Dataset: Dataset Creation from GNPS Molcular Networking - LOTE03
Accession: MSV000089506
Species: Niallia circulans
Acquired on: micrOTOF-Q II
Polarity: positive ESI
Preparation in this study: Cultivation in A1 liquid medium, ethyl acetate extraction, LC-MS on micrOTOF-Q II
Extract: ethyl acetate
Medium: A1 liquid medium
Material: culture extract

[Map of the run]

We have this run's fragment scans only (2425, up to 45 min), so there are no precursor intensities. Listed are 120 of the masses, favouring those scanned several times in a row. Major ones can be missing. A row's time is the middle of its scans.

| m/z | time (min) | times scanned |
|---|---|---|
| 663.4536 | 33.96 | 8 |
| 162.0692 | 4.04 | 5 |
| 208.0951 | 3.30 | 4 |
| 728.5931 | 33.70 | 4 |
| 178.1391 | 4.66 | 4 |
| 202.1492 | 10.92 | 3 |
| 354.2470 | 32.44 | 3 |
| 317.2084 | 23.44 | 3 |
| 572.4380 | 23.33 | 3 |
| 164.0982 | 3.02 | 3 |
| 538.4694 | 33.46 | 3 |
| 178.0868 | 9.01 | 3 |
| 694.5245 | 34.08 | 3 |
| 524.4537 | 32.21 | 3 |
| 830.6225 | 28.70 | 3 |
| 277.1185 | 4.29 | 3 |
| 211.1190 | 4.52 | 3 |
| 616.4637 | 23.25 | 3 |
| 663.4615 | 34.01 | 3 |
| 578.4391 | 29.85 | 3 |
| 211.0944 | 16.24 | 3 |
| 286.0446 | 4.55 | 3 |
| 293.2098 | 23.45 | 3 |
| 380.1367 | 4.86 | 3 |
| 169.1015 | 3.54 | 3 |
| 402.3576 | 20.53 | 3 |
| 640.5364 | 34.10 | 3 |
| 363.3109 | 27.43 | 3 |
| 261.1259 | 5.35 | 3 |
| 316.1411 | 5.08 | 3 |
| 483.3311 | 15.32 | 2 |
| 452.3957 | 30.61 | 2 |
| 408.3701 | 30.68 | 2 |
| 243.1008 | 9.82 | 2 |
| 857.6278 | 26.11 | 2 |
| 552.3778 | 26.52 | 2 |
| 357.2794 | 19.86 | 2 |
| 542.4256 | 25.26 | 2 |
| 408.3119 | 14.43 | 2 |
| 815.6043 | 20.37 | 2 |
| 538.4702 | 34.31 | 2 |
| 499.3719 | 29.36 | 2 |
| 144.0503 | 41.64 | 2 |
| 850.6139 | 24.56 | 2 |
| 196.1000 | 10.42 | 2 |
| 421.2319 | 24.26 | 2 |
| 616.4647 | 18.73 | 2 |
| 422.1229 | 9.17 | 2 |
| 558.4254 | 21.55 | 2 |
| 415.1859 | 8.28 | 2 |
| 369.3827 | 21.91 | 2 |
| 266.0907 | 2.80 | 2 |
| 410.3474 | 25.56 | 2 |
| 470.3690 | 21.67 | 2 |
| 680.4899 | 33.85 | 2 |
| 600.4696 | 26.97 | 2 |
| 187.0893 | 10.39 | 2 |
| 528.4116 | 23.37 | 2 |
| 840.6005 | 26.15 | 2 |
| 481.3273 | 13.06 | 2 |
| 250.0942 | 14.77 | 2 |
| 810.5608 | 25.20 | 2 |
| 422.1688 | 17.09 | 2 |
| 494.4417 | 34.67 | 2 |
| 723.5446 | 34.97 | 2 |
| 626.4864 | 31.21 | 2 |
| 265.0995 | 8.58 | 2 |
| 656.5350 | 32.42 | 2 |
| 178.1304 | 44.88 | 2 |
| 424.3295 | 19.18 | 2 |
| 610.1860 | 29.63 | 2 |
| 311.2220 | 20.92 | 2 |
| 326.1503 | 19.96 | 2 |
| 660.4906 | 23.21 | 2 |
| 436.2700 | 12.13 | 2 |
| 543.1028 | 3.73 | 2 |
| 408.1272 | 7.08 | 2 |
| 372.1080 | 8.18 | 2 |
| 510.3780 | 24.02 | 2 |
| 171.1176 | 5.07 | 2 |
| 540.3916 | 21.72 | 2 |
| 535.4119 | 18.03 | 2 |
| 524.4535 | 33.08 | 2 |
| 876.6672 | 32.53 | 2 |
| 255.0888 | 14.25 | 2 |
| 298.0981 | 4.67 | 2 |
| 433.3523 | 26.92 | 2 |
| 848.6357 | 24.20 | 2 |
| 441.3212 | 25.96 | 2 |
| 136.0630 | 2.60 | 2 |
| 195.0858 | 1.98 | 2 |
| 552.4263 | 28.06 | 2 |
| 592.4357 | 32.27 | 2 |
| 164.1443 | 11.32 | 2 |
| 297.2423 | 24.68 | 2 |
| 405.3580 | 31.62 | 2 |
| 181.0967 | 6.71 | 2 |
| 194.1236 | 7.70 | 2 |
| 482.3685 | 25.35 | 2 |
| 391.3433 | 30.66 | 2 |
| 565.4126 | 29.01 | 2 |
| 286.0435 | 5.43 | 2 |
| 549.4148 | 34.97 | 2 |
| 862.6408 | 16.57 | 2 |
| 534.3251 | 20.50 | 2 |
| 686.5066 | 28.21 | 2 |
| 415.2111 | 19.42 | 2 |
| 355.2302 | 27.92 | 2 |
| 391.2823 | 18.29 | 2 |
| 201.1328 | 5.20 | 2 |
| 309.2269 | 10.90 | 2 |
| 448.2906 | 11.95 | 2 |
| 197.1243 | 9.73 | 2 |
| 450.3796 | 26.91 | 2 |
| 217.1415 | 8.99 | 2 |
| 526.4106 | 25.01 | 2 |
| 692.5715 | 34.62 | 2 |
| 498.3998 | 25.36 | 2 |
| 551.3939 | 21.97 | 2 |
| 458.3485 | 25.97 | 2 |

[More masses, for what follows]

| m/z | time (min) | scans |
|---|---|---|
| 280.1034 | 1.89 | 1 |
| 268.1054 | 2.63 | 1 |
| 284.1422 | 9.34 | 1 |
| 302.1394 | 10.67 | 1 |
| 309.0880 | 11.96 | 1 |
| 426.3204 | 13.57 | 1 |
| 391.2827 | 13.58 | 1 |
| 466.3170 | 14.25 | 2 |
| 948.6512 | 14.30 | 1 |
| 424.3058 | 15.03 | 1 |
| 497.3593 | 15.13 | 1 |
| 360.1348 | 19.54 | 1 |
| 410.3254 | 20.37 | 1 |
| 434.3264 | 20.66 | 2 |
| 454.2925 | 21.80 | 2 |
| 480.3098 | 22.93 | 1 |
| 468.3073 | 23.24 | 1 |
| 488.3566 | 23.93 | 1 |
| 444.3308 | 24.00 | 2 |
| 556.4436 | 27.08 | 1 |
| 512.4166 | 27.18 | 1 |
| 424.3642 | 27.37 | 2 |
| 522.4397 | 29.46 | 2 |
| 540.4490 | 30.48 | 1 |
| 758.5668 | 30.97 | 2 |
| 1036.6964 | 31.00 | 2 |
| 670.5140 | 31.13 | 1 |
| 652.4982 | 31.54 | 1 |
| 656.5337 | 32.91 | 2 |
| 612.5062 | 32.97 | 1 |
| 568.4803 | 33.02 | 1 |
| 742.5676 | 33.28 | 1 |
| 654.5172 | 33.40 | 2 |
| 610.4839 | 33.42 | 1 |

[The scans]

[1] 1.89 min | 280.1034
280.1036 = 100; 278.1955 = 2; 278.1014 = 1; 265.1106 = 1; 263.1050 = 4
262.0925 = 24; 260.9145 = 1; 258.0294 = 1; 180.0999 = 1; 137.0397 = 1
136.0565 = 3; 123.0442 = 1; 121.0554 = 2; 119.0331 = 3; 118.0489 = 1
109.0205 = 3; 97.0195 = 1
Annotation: [M+H]+ of C11H13N5O4; best candidate, uncertain: CN1CCN(c2ccc([N+](=O)[O-])c3no[n+]([O-])c23)CC1. Confidence 0.60.
Fragment ions: 280.1036 = C11H14N5O4+ precursor | 262.0925 = C11H12N5O3+ (H2O lost) | 119.0331 = C4H7O4+ (C7H7N5 lost)
Candidates for C11H13N5O4 [M+H]+, with the chance of each: CN1CCN(c2ccc([N+](=O)[O-])c3no[n+]([O-])c23)CC1, p=60% | not listed, p=40%

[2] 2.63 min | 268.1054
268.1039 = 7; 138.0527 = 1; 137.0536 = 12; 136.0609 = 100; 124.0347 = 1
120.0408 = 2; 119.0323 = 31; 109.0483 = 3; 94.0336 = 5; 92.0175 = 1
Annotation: [M+H]+ of C10H13N5O4, probably Adenosine, Nc1ncnc2c1ncn2C1OC(CO)C(O)C1O. Confidence 0.76.
Candidates for C10H13N5O4 [M+H]+, with the chance of each: Adenosine, Nc1ncnc2c1ncn2C1OC(CO)C(O)C1O, p=76% | not listed, p=24%

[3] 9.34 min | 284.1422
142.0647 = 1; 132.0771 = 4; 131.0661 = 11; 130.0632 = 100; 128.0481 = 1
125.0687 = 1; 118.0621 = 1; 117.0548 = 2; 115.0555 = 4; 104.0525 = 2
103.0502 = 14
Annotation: Putatively cyclo(L-Trp-L-Pro) (C16H17N3O2, [M+H]+): O=C1NC(Cc2c[nH]c3ccccc23)C(=O)N2CCCC12.
Fragment ions: 142.0647 = C10H8N+ (C6H10N2O2 lost) | 132.0771 = C4H10N3O2+ (C12H8 lost) | 103.0502 = C3H7N2O2+ (C13H11N lost)

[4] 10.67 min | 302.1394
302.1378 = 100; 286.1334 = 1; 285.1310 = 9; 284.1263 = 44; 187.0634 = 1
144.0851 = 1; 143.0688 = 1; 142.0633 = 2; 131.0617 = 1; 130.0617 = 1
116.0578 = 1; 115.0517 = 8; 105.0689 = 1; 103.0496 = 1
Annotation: Tentatively Oxymorphone, CN1CCC23c4c5ccc(O)c4OC2C(=O)CCC3(O)C1C5 or a related isomer (C17H19NO4, [M+H]+). Confidence 0.59.
Fragment ions: 302.1378 = C17H20NO4+ precursor | 284.1263 = C17H18NO3+ (H2O lost)
Candidates for C17H19NO4 [M+H]+, with the chance of each: Oxymorphone, CN1CCC23c4c5ccc(O)c4OC2C(=O)CCC3(O)C1C5, p=43% | O=C1CCC2(O)C3Cc4ccc(O)c5c4C2(CCCN3)C1O5, p=13% | Noroxycodone, COc1ccc2c3c1OC1C(=O)CCC4(O)C(C2)NCCC314, p=5% | not listed, p=39%

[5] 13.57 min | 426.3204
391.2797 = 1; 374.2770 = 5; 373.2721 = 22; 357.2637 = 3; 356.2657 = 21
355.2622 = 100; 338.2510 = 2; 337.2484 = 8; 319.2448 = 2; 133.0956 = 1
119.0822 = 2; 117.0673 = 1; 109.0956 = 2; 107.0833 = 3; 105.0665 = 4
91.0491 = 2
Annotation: Likely cholic acid, CC(CCC(=O)O)C1CCC2C3C(O)CC4CC(O)CCC4(C)C3CC(O)C12C or a close isomer (C24H40O5, [M+NH4]+). Confidence 0.84. Likely class: Steroids and steroid derivatives. A better scan would help confirm this.
Fragment ions: 373.2721 = C24H37O3+ (2 H2O + NH3 lost) | 355.2622 = C24H35O2+
Candidates for C24H40O5 [M+NH4]+, with the chance of each: cholic acid, CC(CCC(=O)O)C1CCC2C3C(O)CC4CC(O)CCC4(C)C3CC(O)C12C, p=37% | Muricholic acid, CC(CCC(=O)O)C1CCC2C3C(O)C(O)C4CC(O)CCC4(C)C3CCC12C, p=8% | CC(CCC(=O)O)C1C(O)CC2C3C(O)CC4CCCCC4(C)C3CC(O)C21C, p=5% | CC(CCC(=O)O)C1CC(O)C2C3CCC4CC(O)CCC4(C)C3C(O)CC12C, p=4% | 1,3,12-Trihydroxycholan-24-oic acid, CC(CCC(=O)O)C1CCC2C3CCC4CC(O)CC(O)C4(C)C3CC(O)C12C, p=3% | not listed, p=43%

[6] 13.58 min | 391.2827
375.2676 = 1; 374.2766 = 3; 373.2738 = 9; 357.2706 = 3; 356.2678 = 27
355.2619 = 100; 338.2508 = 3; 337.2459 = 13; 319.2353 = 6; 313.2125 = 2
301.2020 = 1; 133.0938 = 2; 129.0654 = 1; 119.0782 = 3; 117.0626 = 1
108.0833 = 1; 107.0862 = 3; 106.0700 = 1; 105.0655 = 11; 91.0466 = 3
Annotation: 3a,7k-chenodeoxy-cholic-acid, C24H38O4, [M+H]+, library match (level 2). SMILES OC1CCC2(C)C(CC(=O)C3C2CCC2(C)C(C(C)CCC(=O)O)CCC32)C1.
Fragment ions: 373.2738 = C24H37O3+ (H2O lost) | 355.2619 = C24H35O2+ (2 H2O lost)

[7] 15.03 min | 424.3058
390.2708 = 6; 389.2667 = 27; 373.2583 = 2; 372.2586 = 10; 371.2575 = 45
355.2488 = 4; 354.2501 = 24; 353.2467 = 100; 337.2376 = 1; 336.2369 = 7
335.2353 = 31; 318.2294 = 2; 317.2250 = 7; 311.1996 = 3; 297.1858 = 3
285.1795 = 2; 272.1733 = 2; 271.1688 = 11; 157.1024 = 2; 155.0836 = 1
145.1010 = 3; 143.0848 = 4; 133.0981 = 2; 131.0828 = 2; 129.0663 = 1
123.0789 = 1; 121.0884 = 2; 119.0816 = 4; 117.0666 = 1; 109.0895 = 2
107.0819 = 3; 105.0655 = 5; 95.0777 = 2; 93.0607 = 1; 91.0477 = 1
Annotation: Likely 7-Ketodeoxycholic acid, CC(CCC(=O)O)C1CCC2C3C(=O)CC4CC(O)CCC4(C)C3CC(O)C12C or a close isomer (C24H38O5, [M+NH4]+). Confidence 0.85. Likely class: Steroids and steroid derivatives.
Fragment ions: 389.2667 = C24H37O4+ (H2O + NH3 lost) | 371.2575 = C24H35O3+ (2 H2O + NH3 lost) | 353.2467 = C24H33O2+ | 335.2353 = C24H31O+ | 143.0848 = C11H11+
Candidates for C24H38O5 [M+NH4]+, with the chance of each: 7-Ketodeoxycholic acid, CC(CCC(=O)O)C1CCC2C3C(=O)CC4CC(O)CCC4(C)C3CC(O)C12C, p=47% | not listed, p=53%

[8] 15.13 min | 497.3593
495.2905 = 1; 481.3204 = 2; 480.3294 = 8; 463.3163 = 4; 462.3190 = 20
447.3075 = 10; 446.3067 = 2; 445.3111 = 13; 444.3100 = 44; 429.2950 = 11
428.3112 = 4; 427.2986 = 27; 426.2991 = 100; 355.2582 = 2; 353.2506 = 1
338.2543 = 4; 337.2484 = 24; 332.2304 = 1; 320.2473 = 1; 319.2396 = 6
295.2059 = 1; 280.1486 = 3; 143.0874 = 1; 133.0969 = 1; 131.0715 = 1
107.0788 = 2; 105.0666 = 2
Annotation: Likely Ala-CA, CC(NC(=O)CCC(C)C1CCC2C3C(O)CC4CC(O)CCC4(C)C3CC(O)C12C)C(=O)O or a close isomer (C27H45NO6, [M+NH4]+). Confidence 0.76.
Fragment ions: 480.3294 = C27H46NO6+ (NH3 lost) | 463.3163 = C26H43N2O5+ | 462.3190 = C27H44NO5+ (H2O + NH3 lost) | 444.3100 = C27H42NO4+ (2 H2O + NH3 lost) | 429.2950 = C22H41N2O6+ (C5H8 lost) | 427.2986 = C26H39N2O3+ | 426.2991 = C27H40NO3+ | 337.2484 = C19H33N2O3+ (C8H16O3 lost) | 319.2396 = C19H31N2O2+ (C8H18O4 lost)

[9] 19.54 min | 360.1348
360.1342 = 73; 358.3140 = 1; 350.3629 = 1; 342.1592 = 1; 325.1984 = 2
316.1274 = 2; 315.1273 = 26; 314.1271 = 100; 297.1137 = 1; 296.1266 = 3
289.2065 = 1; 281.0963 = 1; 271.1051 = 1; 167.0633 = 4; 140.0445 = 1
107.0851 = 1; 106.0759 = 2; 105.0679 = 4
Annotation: [M+H]+ of C21H17N3O3; best candidate, uncertain: O=C(NC(Cc1ccccc1)C(=O)O)c1nccc2c1[nH]c1ccccc12. Confidence 0.65.
Fragment ions: 360.1342 = C21H18N3O3+ precursor | 314.1271 = C20H16N3O+ (CH2O2 lost)
Candidates for C21H17N3O3 [M+H]+, with the chance of each: O=C(NC(Cc1ccccc1)C(=O)O)c1nccc2c1[nH]c1ccccc12, p=65% | O=C(NC(Cc1ccccc1)C(=O)O)c1cc2c(cn1)[nH]c1ccccc12, p=4% | not listed, p=31%

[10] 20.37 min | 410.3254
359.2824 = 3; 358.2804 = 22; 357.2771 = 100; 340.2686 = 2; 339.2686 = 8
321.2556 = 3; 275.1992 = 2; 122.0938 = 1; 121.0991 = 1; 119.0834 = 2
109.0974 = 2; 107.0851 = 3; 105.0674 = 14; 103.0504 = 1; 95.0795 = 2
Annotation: Likely ChenoDeoxyCholic acid, CC(CCC(=O)O)C1CCC2C3C(O)CC4CC(O)CCC4(C)C3CCC12C or a close isomer (C24H40O4, [M+NH4]+). Confidence 0.76. Likely class: Steroids and steroid derivatives. A better scan would help confirm this.
Fragment ions: 357.2771 = C24H37O2+ (2 H2O + NH3 lost) | 339.2686 = C24H35O+

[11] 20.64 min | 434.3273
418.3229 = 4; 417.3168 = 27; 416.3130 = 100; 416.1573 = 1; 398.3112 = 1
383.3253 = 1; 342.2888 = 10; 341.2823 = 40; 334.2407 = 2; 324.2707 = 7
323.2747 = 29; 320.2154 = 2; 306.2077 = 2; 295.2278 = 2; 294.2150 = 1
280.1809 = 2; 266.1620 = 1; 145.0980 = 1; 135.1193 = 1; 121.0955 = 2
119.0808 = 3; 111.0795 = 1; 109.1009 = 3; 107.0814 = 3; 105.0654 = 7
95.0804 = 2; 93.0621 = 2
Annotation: Putatively Glycolithocholic acid (C26H43NO4, [M+H]+): CC(CCC(=O)NCC(=O)O)C1CCC2C3CCC4CC(O)CCC4(C)C3CCC12C. Class: Lipids and lipid-like molecules / Steroids and steroid derivatives.
Fragment ions: 341.2823 = C24H37O+ (C2H7NO3 lost) | 323.2747 = C24H35+

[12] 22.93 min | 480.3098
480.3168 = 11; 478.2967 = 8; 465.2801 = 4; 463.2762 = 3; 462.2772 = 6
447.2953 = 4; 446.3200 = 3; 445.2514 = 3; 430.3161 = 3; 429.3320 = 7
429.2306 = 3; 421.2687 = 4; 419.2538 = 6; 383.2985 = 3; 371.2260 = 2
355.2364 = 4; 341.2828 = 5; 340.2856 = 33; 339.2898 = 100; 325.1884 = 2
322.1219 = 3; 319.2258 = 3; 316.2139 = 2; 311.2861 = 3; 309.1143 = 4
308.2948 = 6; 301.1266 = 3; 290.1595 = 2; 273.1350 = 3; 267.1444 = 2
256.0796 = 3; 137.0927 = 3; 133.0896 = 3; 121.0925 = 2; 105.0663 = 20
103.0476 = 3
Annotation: lysophosphatidylethanolamine; LPE 18:1; C23H46NO7P; [M+H]+.
Fragment ions: 421.2687 = C21H42O6P+ (C2H5NO lost) | 419.2538 = C21H40O6P+ (C2H7NO lost) | 340.2856 = C20H38NO3+ (C3H9O4P lost) | 339.2898 = C21H39O3+ (C2H8NO4P lost) | 308.2948 = C20H38NO+ (C3H9O6P lost)

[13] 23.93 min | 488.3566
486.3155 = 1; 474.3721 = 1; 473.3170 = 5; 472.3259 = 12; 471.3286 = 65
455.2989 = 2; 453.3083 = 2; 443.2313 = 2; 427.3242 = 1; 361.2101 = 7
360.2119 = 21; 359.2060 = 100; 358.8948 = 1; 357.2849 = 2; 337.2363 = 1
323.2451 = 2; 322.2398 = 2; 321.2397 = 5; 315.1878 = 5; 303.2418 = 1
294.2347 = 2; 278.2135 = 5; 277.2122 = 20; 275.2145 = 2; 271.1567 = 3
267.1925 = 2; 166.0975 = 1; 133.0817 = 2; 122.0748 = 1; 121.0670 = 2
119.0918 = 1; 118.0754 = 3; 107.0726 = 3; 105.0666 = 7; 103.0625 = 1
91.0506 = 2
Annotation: [M+NH4]+ of C26H46O7, probably CC(C)(C)CC(C)(C)c1ccc(OCCOCCOCCOCCOCCOCCO)cc1. Confidence 0.70.
Fragment ions: 472.3259 = C25H46NO7+ (CH4 lost) | 471.3286 = C26H47O7+ (NH3 lost) | 359.2060 = C18H31O7+ from *c1ccc(OCCOCCOCCOCCOCCOCCO)cc1
Candidates for C26H46O7 [M+NH4]+, with the chance of each: CC(C)(C)CC(C)(C)c1ccc(OCCOCCOCCOCCOCCOCCO)cc1, p=70% | not listed, p=30%

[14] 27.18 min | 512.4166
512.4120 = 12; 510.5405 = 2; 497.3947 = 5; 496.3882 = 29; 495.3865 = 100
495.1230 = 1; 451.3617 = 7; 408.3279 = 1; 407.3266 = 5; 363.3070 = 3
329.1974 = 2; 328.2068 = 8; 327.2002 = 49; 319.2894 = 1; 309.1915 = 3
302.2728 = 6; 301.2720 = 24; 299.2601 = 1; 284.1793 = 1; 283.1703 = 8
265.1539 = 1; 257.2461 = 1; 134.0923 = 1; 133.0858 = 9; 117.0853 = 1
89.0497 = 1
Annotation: Tentatively Dodecylheptaglycol, CCCCCCCCCCCCOCCOCCOCCOCCOCCOCCOCCO or a related isomer (C26H54O8, [M+NH4]+). Confidence 0.59.
Fragment ions: 512.4120 = C26H58NO8+ precursor | 495.3865 = C26H55O8+ (NH3 lost) | 451.3617 = C24H51O7+ (C2H7NO lost) | 327.2002 = C14H31O8+ (C12H27N lost) | 133.0858 = C6H13O3+

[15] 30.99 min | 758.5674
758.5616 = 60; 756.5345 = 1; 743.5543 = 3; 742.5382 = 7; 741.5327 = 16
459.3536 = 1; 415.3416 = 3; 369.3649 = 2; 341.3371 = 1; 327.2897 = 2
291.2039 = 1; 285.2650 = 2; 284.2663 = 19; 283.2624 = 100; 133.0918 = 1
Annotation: Tentatively CCCCCCCCCCCCCCCC(=O)OCCOCCOCCOCCOCCOCCOCCOCCOCCOCCOCCO or a related isomer (C38H76O13, [M+NH4]+). Confidence 0.69.
Fragment ions: 758.5616 = C38H80NO13+ precursor | 741.5327 = C38H77O13+ (NH3 lost) | 283.2624 = C18H35O2+

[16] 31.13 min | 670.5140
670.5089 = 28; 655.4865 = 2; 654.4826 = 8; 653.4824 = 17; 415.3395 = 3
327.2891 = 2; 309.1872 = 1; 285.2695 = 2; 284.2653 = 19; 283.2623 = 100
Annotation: Tentatively CCCCCCCCCCCCCCCC(=O)OCCOCCOCCOCCOCCOCCOCCOCCOCCO or a related isomer (C34H68O11, [M+NH4]+). Confidence 0.70.
Fragment ions: 670.5089 = C34H72NO11+ precursor | 654.4826 = C33H68NO11+ (CH4 lost) | 653.4824 = C34H69O11+ (NH3 lost) | 283.2623 = C18H35O2+

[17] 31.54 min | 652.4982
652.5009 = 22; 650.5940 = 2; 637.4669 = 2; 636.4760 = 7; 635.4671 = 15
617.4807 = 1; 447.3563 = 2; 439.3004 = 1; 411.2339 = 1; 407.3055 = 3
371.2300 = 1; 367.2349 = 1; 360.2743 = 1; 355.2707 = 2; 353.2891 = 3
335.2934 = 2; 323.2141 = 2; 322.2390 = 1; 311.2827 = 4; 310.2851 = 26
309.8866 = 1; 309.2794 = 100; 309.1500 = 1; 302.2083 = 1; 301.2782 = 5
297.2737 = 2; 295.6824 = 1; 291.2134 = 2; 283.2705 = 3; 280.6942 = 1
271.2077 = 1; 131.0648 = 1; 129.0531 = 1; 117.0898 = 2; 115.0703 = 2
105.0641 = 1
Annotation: Tentatively CCCCCCCCC=CCCCCCCCC(=O)OCCOCCOCCOCCOCCOCCOCCOCCO or a related isomer (C34H66O10, [M+NH4]+). Confidence 0.58.
Fragment ions: 652.5009 = C34H70NO10+ precursor | 309.2794 = C20H37O2+

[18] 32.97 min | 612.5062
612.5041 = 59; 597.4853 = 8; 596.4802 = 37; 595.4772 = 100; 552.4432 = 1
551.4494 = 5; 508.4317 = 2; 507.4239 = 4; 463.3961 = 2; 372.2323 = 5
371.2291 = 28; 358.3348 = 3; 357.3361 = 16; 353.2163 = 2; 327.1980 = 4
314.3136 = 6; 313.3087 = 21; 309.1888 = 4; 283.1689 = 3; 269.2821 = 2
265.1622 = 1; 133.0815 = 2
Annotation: Tentatively CCCCCCCCCCCCCCCCOCCOCCOCCOCCOCCOCCOCCOCCO or a related isomer (C32H66O9, [M+NH4]+). Confidence 0.58. Likely class: Organooxygen compounds.
Fragment ions: 612.5041 = C32H70NO9+ precursor | 595.4772 = C32H67O9+ (NH3 lost) | 551.4494 = C30H63O8+ (C2H7NO lost) | 371.2291 = C16H35O9+ | 313.3087 = C20H41O2+ | 309.1888 = C14H29O7+

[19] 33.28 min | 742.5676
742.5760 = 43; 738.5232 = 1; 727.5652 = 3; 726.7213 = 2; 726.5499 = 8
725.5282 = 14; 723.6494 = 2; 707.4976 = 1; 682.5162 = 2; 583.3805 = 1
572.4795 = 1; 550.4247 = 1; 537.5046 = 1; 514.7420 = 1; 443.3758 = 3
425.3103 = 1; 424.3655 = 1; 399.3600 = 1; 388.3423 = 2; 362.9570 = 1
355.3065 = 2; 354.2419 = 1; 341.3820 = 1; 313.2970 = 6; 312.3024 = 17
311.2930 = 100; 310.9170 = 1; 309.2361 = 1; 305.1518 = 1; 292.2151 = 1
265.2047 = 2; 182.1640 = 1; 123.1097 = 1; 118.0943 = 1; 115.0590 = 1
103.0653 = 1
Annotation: Tentatively CCCCCCCCCCCCCCCCCC(=O)OCCOCCOCCOCCOCCOCCOCCOCCOCCOCCO or a related isomer (C38H76O12, [M+NH4]+). Confidence 0.63. Likely class: Fatty Acyls.
Fragment ions: 742.5760 = C38H80NO12+ precursor | 311.2930 = C20H39O2+

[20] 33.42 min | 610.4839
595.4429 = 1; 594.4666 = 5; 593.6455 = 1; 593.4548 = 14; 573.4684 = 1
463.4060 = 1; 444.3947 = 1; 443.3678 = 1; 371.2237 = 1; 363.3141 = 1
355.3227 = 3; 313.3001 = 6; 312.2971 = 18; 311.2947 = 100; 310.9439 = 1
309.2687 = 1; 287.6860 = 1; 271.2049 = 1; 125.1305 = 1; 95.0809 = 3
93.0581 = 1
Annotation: Tentatively CCCCCCCCCCCCCCCCCC(=O)OCCOCCOCCOCCOCCOCCOCCO or a related isomer (C32H64O9, [M+NH4]+). Confidence 0.57. Likely class: Fatty Acyls.
Fragment ions: 311.2947 = C20H39O2+

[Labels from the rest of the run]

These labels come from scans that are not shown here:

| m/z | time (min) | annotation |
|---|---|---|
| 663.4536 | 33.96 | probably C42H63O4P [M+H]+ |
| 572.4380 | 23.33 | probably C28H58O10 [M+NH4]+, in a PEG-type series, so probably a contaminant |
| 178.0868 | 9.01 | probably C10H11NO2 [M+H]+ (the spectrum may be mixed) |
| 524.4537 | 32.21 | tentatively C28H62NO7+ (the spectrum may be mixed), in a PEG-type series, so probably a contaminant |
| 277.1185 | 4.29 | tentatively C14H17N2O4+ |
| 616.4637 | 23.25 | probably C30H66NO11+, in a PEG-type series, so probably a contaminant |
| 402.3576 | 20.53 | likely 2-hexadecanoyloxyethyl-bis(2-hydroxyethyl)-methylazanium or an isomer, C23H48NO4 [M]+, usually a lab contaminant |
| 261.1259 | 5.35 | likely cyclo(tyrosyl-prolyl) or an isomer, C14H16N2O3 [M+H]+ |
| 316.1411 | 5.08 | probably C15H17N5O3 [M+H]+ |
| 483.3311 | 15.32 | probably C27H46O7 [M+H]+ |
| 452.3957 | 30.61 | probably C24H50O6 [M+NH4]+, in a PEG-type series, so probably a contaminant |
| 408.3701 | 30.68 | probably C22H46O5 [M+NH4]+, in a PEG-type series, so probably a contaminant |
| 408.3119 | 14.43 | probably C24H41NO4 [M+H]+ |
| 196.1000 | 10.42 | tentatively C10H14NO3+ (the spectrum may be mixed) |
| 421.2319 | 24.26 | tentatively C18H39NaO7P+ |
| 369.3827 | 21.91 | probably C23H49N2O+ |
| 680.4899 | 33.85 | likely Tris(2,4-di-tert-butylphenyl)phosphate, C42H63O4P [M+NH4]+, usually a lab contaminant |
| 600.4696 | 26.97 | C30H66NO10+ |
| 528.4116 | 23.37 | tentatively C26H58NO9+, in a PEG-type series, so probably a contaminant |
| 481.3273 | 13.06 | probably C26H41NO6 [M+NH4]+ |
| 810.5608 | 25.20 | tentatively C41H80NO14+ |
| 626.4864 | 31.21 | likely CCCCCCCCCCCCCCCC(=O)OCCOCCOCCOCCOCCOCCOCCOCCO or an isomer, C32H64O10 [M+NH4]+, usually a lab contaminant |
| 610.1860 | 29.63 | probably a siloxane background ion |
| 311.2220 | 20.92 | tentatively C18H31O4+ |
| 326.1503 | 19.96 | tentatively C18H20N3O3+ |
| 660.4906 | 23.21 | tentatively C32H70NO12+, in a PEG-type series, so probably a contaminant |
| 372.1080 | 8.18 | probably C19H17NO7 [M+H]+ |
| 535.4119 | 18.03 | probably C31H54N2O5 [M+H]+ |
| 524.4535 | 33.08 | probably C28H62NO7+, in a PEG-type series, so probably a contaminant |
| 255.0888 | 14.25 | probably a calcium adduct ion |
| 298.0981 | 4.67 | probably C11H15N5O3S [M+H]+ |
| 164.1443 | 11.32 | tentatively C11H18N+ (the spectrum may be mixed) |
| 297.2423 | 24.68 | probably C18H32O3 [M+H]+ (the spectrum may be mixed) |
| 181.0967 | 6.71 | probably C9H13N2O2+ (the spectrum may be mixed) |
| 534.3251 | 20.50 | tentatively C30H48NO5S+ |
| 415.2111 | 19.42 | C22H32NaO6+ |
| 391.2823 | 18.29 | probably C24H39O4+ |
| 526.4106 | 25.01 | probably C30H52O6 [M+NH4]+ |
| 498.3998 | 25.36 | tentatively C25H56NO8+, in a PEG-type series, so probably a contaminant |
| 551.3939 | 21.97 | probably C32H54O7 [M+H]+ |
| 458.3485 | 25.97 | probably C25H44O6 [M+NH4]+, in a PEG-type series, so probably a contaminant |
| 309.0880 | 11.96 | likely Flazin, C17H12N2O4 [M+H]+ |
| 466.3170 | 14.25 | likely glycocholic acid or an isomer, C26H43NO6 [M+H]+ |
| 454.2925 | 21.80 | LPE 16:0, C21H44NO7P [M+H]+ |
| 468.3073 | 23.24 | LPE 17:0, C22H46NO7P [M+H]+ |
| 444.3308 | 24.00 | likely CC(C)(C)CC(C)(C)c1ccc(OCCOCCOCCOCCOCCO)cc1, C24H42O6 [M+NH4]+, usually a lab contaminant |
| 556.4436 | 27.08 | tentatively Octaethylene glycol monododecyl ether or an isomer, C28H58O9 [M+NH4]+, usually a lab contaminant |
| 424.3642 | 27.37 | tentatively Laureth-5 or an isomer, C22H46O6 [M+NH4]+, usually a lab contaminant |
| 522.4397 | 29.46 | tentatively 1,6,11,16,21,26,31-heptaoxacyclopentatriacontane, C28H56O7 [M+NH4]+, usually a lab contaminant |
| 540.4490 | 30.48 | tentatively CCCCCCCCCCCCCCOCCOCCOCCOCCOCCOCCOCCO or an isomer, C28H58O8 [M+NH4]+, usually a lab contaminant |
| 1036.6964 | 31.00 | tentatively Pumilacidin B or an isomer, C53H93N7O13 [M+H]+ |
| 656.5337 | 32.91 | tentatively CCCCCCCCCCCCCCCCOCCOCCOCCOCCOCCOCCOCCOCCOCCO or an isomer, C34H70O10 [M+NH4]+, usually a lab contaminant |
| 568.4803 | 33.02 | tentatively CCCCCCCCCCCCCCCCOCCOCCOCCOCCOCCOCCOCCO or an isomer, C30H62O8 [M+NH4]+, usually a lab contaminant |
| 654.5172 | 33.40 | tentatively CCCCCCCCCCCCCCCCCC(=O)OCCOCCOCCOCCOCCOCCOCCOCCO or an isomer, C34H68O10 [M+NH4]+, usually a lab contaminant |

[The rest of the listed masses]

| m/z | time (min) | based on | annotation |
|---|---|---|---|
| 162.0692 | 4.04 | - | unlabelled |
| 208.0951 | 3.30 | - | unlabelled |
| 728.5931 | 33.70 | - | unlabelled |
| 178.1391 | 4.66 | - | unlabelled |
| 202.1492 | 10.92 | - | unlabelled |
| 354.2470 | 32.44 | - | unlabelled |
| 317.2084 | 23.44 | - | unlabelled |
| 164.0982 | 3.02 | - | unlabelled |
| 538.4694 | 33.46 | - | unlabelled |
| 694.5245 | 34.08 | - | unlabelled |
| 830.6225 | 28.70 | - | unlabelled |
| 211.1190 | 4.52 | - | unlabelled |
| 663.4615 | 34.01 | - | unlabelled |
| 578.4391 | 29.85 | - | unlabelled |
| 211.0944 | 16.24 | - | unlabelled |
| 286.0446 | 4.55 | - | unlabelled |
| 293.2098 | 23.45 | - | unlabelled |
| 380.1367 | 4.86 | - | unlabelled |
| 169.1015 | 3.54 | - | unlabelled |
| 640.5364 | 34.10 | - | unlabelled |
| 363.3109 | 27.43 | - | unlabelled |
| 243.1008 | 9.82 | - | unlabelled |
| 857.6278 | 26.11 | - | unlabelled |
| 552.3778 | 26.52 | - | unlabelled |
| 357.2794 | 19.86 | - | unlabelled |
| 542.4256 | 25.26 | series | likely a PEG-type polymer or detergent, in a series 44.026 Da apart in neutral mass |
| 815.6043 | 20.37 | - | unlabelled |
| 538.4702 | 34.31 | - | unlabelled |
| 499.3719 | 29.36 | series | likely a PEG-type polymer or detergent, in a series 44.026 Da apart in neutral mass |
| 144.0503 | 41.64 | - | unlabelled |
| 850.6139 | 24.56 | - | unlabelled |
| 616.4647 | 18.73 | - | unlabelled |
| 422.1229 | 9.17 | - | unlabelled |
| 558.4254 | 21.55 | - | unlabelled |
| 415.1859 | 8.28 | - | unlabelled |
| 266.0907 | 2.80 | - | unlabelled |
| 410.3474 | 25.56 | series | likely a PEG-type polymer or detergent, in a series 44.026 Da apart in neutral mass |
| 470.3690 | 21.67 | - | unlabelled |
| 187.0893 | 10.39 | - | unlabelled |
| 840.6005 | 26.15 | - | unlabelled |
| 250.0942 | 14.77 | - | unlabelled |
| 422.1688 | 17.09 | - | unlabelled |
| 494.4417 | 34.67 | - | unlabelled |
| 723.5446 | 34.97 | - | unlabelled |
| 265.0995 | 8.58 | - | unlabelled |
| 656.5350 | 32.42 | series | likely a PEG-type polymer or detergent, in a series 44.026 Da apart in neutral mass |
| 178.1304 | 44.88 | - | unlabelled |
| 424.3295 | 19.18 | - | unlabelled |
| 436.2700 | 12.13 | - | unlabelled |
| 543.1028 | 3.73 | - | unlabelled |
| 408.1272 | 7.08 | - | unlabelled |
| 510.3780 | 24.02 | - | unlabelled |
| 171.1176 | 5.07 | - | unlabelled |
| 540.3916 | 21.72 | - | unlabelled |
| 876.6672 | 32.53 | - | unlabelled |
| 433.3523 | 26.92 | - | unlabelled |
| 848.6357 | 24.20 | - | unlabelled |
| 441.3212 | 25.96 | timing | probably [M+H]+ of the molecule that gives 458.3485 (C25H44O6), in a PEG-type series, so probably a contaminant |
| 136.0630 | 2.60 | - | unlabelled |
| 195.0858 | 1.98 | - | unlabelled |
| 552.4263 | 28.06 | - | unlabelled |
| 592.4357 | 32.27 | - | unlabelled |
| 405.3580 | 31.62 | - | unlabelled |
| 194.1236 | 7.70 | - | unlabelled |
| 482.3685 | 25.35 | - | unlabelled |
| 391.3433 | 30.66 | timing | probably [M+H]+ of the molecule that gives 408.3701 (C22H46O5), in a PEG-type series, so probably a contaminant |
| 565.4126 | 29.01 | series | likely a PEG-type polymer or detergent, in a series 44.026 Da apart in neutral mass |
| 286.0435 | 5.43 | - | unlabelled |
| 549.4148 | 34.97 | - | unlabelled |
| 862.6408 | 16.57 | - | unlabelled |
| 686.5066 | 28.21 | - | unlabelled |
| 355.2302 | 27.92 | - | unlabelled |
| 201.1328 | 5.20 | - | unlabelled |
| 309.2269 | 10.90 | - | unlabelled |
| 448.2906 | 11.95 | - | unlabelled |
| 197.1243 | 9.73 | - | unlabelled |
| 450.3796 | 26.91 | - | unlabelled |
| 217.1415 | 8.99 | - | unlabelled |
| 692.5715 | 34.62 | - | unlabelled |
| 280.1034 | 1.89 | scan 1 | tentatively CN1CCN(c2ccc([N+](=O)[O-])c3no[n+]([O-])c23)CC1, C11H13N5O4 [M+H]+ |
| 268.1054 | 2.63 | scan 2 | likely Adenosine, C10H13N5O4 [M+H]+ |
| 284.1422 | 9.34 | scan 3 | putatively cyclo(L-Trp-L-Pro), C16H17N3O2 [M+H]+ |
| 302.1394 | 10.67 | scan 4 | tentatively Oxymorphone or an isomer, C17H19NO4 [M+H]+ |
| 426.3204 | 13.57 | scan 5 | likely cholic acid or an isomer, C24H40O5 [M+NH4]+ |
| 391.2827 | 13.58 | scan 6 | putatively 3a,7k-chenodeoxy-cholic-acid, C24H38O4 [M+H]+ |
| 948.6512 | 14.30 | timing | probably [2M+NH4]+ of the molecule that gives 466.3170 (likely glycocholic acid or an isomer) |
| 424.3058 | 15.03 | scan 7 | likely 7-Ketodeoxycholic acid or an isomer, C24H38O5 [M+NH4]+ |
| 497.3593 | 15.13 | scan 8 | likely Ala-CA or an isomer, C27H45NO6 [M+NH4]+ |
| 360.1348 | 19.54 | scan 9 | tentatively O=C(NC(Cc1ccccc1)C(=O)O)c1nccc2c1[nH]c1ccccc12, C21H17N3O3 [M+H]+ |
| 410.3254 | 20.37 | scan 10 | likely ChenoDeoxyCholic acid or an isomer, C24H40O4 [M+NH4]+ |
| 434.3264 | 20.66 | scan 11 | putatively Glycolithocholic acid, C26H43NO4 [M+H]+ |
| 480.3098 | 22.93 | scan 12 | LPE 18:1, C23H46NO7P [M+H]+ |
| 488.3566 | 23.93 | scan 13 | likely CC(C)(C)CC(C)(C)c1ccc(OCCOCCOCCOCCOCCOCCO)cc1, C26H46O7 [M+NH4]+, usually a lab contaminant |
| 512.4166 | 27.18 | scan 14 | tentatively Dodecylheptaglycol or an isomer, C26H54O8 [M+NH4]+, usually a lab contaminant |
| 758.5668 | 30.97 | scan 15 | tentatively CCCCCCCCCCCCCCCC(=O)OCCOCCOCCOCCOCCOCCOCCOCCOCCOCCOCCO or an isomer, C38H76O13 [M+NH4]+, usually a lab contaminant |
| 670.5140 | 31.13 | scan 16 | tentatively CCCCCCCCCCCCCCCC(=O)OCCOCCOCCOCCOCCOCCOCCOCCOCCO or an isomer, C34H68O11 [M+NH4]+, usually a lab contaminant |
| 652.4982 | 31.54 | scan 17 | tentatively CCCCCCCCC=CCCCCCCCC(=O)OCCOCCOCCOCCOCCOCCOCCOCCO or an isomer, C34H66O10 [M+NH4]+, usually a lab contaminant |
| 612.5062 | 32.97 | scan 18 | tentatively CCCCCCCCCCCCCCCCOCCOCCOCCOCCOCCOCCOCCOCCO or an isomer, C32H66O9 [M+NH4]+, usually a lab contaminant |
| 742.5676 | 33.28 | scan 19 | tentatively CCCCCCCCCCCCCCCCCC(=O)OCCOCCOCCOCCOCCOCCOCCOCCOCCOCCO or an isomer, C38H76O12 [M+NH4]+, usually a lab contaminant |
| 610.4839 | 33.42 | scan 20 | tentatively CCCCCCCCCCCCCCCCCC(=O)OCCOCCOCCOCCOCCOCCOCCO or an isomer, C32H64O9 [M+NH4]+, usually a lab contaminant |

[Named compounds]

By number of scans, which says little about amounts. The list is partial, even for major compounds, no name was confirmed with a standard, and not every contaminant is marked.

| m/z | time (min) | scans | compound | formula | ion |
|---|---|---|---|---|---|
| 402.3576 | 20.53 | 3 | likely 2-hexadecanoyloxyethyl-bis(2-hydroxyethyl)-methylazanium or an isomer, usually a lab contaminant | C23H48NO4 | [M]+ |
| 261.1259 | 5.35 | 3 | likely cyclo(tyrosyl-prolyl) or an isomer | C14H16N2O3 | [M+H]+ |
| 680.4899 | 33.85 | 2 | likely Tris(2,4-di-tert-butylphenyl)phosphate, usually a lab contaminant | C42H63O4P | [M+NH4]+ |
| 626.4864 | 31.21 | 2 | likely CCCCCCCCCCCCCCCC(=O)OCCOCCOCCOCCOCCOCCOCCOCCO or an isomer, usually a lab contaminant | C32H64O10 | [M+NH4]+ |
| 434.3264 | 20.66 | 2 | putatively Glycolithocholic acid | C26H43NO4 | [M+H]+ |
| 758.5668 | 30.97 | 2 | tentatively CCCCCCCCCCCCCCCC(=O)OCCOCCOCCOCCOCCOCCOCCOCCOCCOCCOCCO or an isomer, usually a lab contaminant | C38H76O13 | [M+NH4]+ |
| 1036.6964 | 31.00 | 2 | tentatively Pumilacidin B or an isomer | C53H93N7O13 | [M+H]+ |
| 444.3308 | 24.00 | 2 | likely CC(C)(C)CC(C)(C)c1ccc(OCCOCCOCCOCCOCCO)cc1, usually a lab contaminant | C24H42O6 | [M+NH4]+ |
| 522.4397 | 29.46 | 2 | tentatively 1,6,11,16,21,26,31-heptaoxacyclopentatriacontane, usually a lab contaminant | C28H56O7 | [M+NH4]+ |
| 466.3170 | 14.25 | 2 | likely glycocholic acid or an isomer | C26H43NO6 | [M+H]+ |
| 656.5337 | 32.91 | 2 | tentatively CCCCCCCCCCCCCCCCOCCOCCOCCOCCOCCOCCOCCOCCOCCO or an isomer, usually a lab contaminant | C34H70O10 | [M+NH4]+ |
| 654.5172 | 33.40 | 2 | tentatively CCCCCCCCCCCCCCCCCC(=O)OCCOCCOCCOCCOCCOCCOCCOCCO or an isomer, usually a lab contaminant | C34H68O10 | [M+NH4]+ |
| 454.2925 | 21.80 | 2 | LPE 16:0 | C21H44NO7P | [M+H]+ |
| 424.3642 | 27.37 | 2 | tentatively Laureth-5 or an isomer, usually a lab contaminant | C22H46O6 | [M+NH4]+ |
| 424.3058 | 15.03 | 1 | likely 7-Ketodeoxycholic acid or an isomer | C24H38O5 | [M+NH4]+ |
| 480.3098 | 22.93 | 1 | LPE 18:1 | C23H46NO7P | [M+H]+ |
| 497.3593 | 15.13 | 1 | likely Ala-CA or an isomer | C27H45NO6 | [M+NH4]+ |
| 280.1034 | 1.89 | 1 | tentatively CN1CCN(c2ccc([N+](=O)[O-])c3no[n+]([O-])c23)CC1 | C11H13N5O4 | [M+H]+ |
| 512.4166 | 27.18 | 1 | tentatively Dodecylheptaglycol or an isomer, usually a lab contaminant | C26H54O8 | [M+NH4]+ |
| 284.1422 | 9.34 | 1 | putatively cyclo(L-Trp-L-Pro) | C16H17N3O2 | [M+H]+ |
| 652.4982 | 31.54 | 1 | tentatively CCCCCCCCC=CCCCCCCCC(=O)OCCOCCOCCOCCOCCOCCOCCOCCO or an isomer, usually a lab contaminant | C34H66O10 | [M+NH4]+ |
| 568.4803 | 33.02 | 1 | tentatively CCCCCCCCCCCCCCCCOCCOCCOCCOCCOCCOCCOCCO or an isomer, usually a lab contaminant | C30H62O8 | [M+NH4]+ |
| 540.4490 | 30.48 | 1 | tentatively CCCCCCCCCCCCCCOCCOCCOCCOCCOCCOCCOCCO or an isomer, usually a lab contaminant | C28H58O8 | [M+NH4]+ |
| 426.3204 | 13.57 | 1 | likely cholic acid or an isomer | C24H40O5 | [M+NH4]+ |
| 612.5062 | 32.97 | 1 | tentatively CCCCCCCCCCCCCCCCOCCOCCOCCOCCOCCOCCOCCOCCO or an isomer, usually a lab contaminant | C32H66O9 | [M+NH4]+ |
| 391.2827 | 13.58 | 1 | putatively 3a,7k-chenodeoxy-cholic-acid | C24H38O4 | [M+H]+ |
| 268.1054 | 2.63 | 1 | likely Adenosine | C10H13N5O4 | [M+H]+ |
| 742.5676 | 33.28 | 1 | tentatively CCCCCCCCCCCCCCCCCC(=O)OCCOCCOCCOCCOCCOCCOCCOCCOCCOCCO or an isomer, usually a lab contaminant | C38H76O12 | [M+NH4]+ |
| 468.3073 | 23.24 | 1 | LPE 17:0 | C22H46NO7P | [M+H]+ |
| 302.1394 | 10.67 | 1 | tentatively Oxymorphone or an isomer | C17H19NO4 | [M+H]+ |
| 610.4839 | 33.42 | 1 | tentatively CCCCCCCCCCCCCCCCCC(=O)OCCOCCOCCOCCOCCOCCOCCO or an isomer, usually a lab contaminant | C32H64O9 | [M+NH4]+ |
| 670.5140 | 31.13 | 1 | tentatively CCCCCCCCCCCCCCCC(=O)OCCOCCOCCOCCOCCOCCOCCOCCOCCO or an isomer, usually a lab contaminant | C34H68O11 | [M+NH4]+ |
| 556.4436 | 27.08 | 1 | tentatively Octaethylene glycol monododecyl ether or an isomer, usually a lab contaminant | C28H58O9 | [M+NH4]+ |
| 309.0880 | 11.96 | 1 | likely Flazin | C17H12N2O4 | [M+H]+ |
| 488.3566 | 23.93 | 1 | likely CC(C)(C)CC(C)(C)c1ccc(OCCOCCOCCOCCOCCOCCO)cc1, usually a lab contaminant | C26H46O7 | [M+NH4]+ |
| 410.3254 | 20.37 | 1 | likely ChenoDeoxyCholic acid or an isomer | C24H40O4 | [M+NH4]+ |
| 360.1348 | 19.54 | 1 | tentatively O=C(NC(Cc1ccccc1)C(=O)O)c1nccc2c1[nH]c1ccccc12 | C21H17N3O3 | [M+H]+ |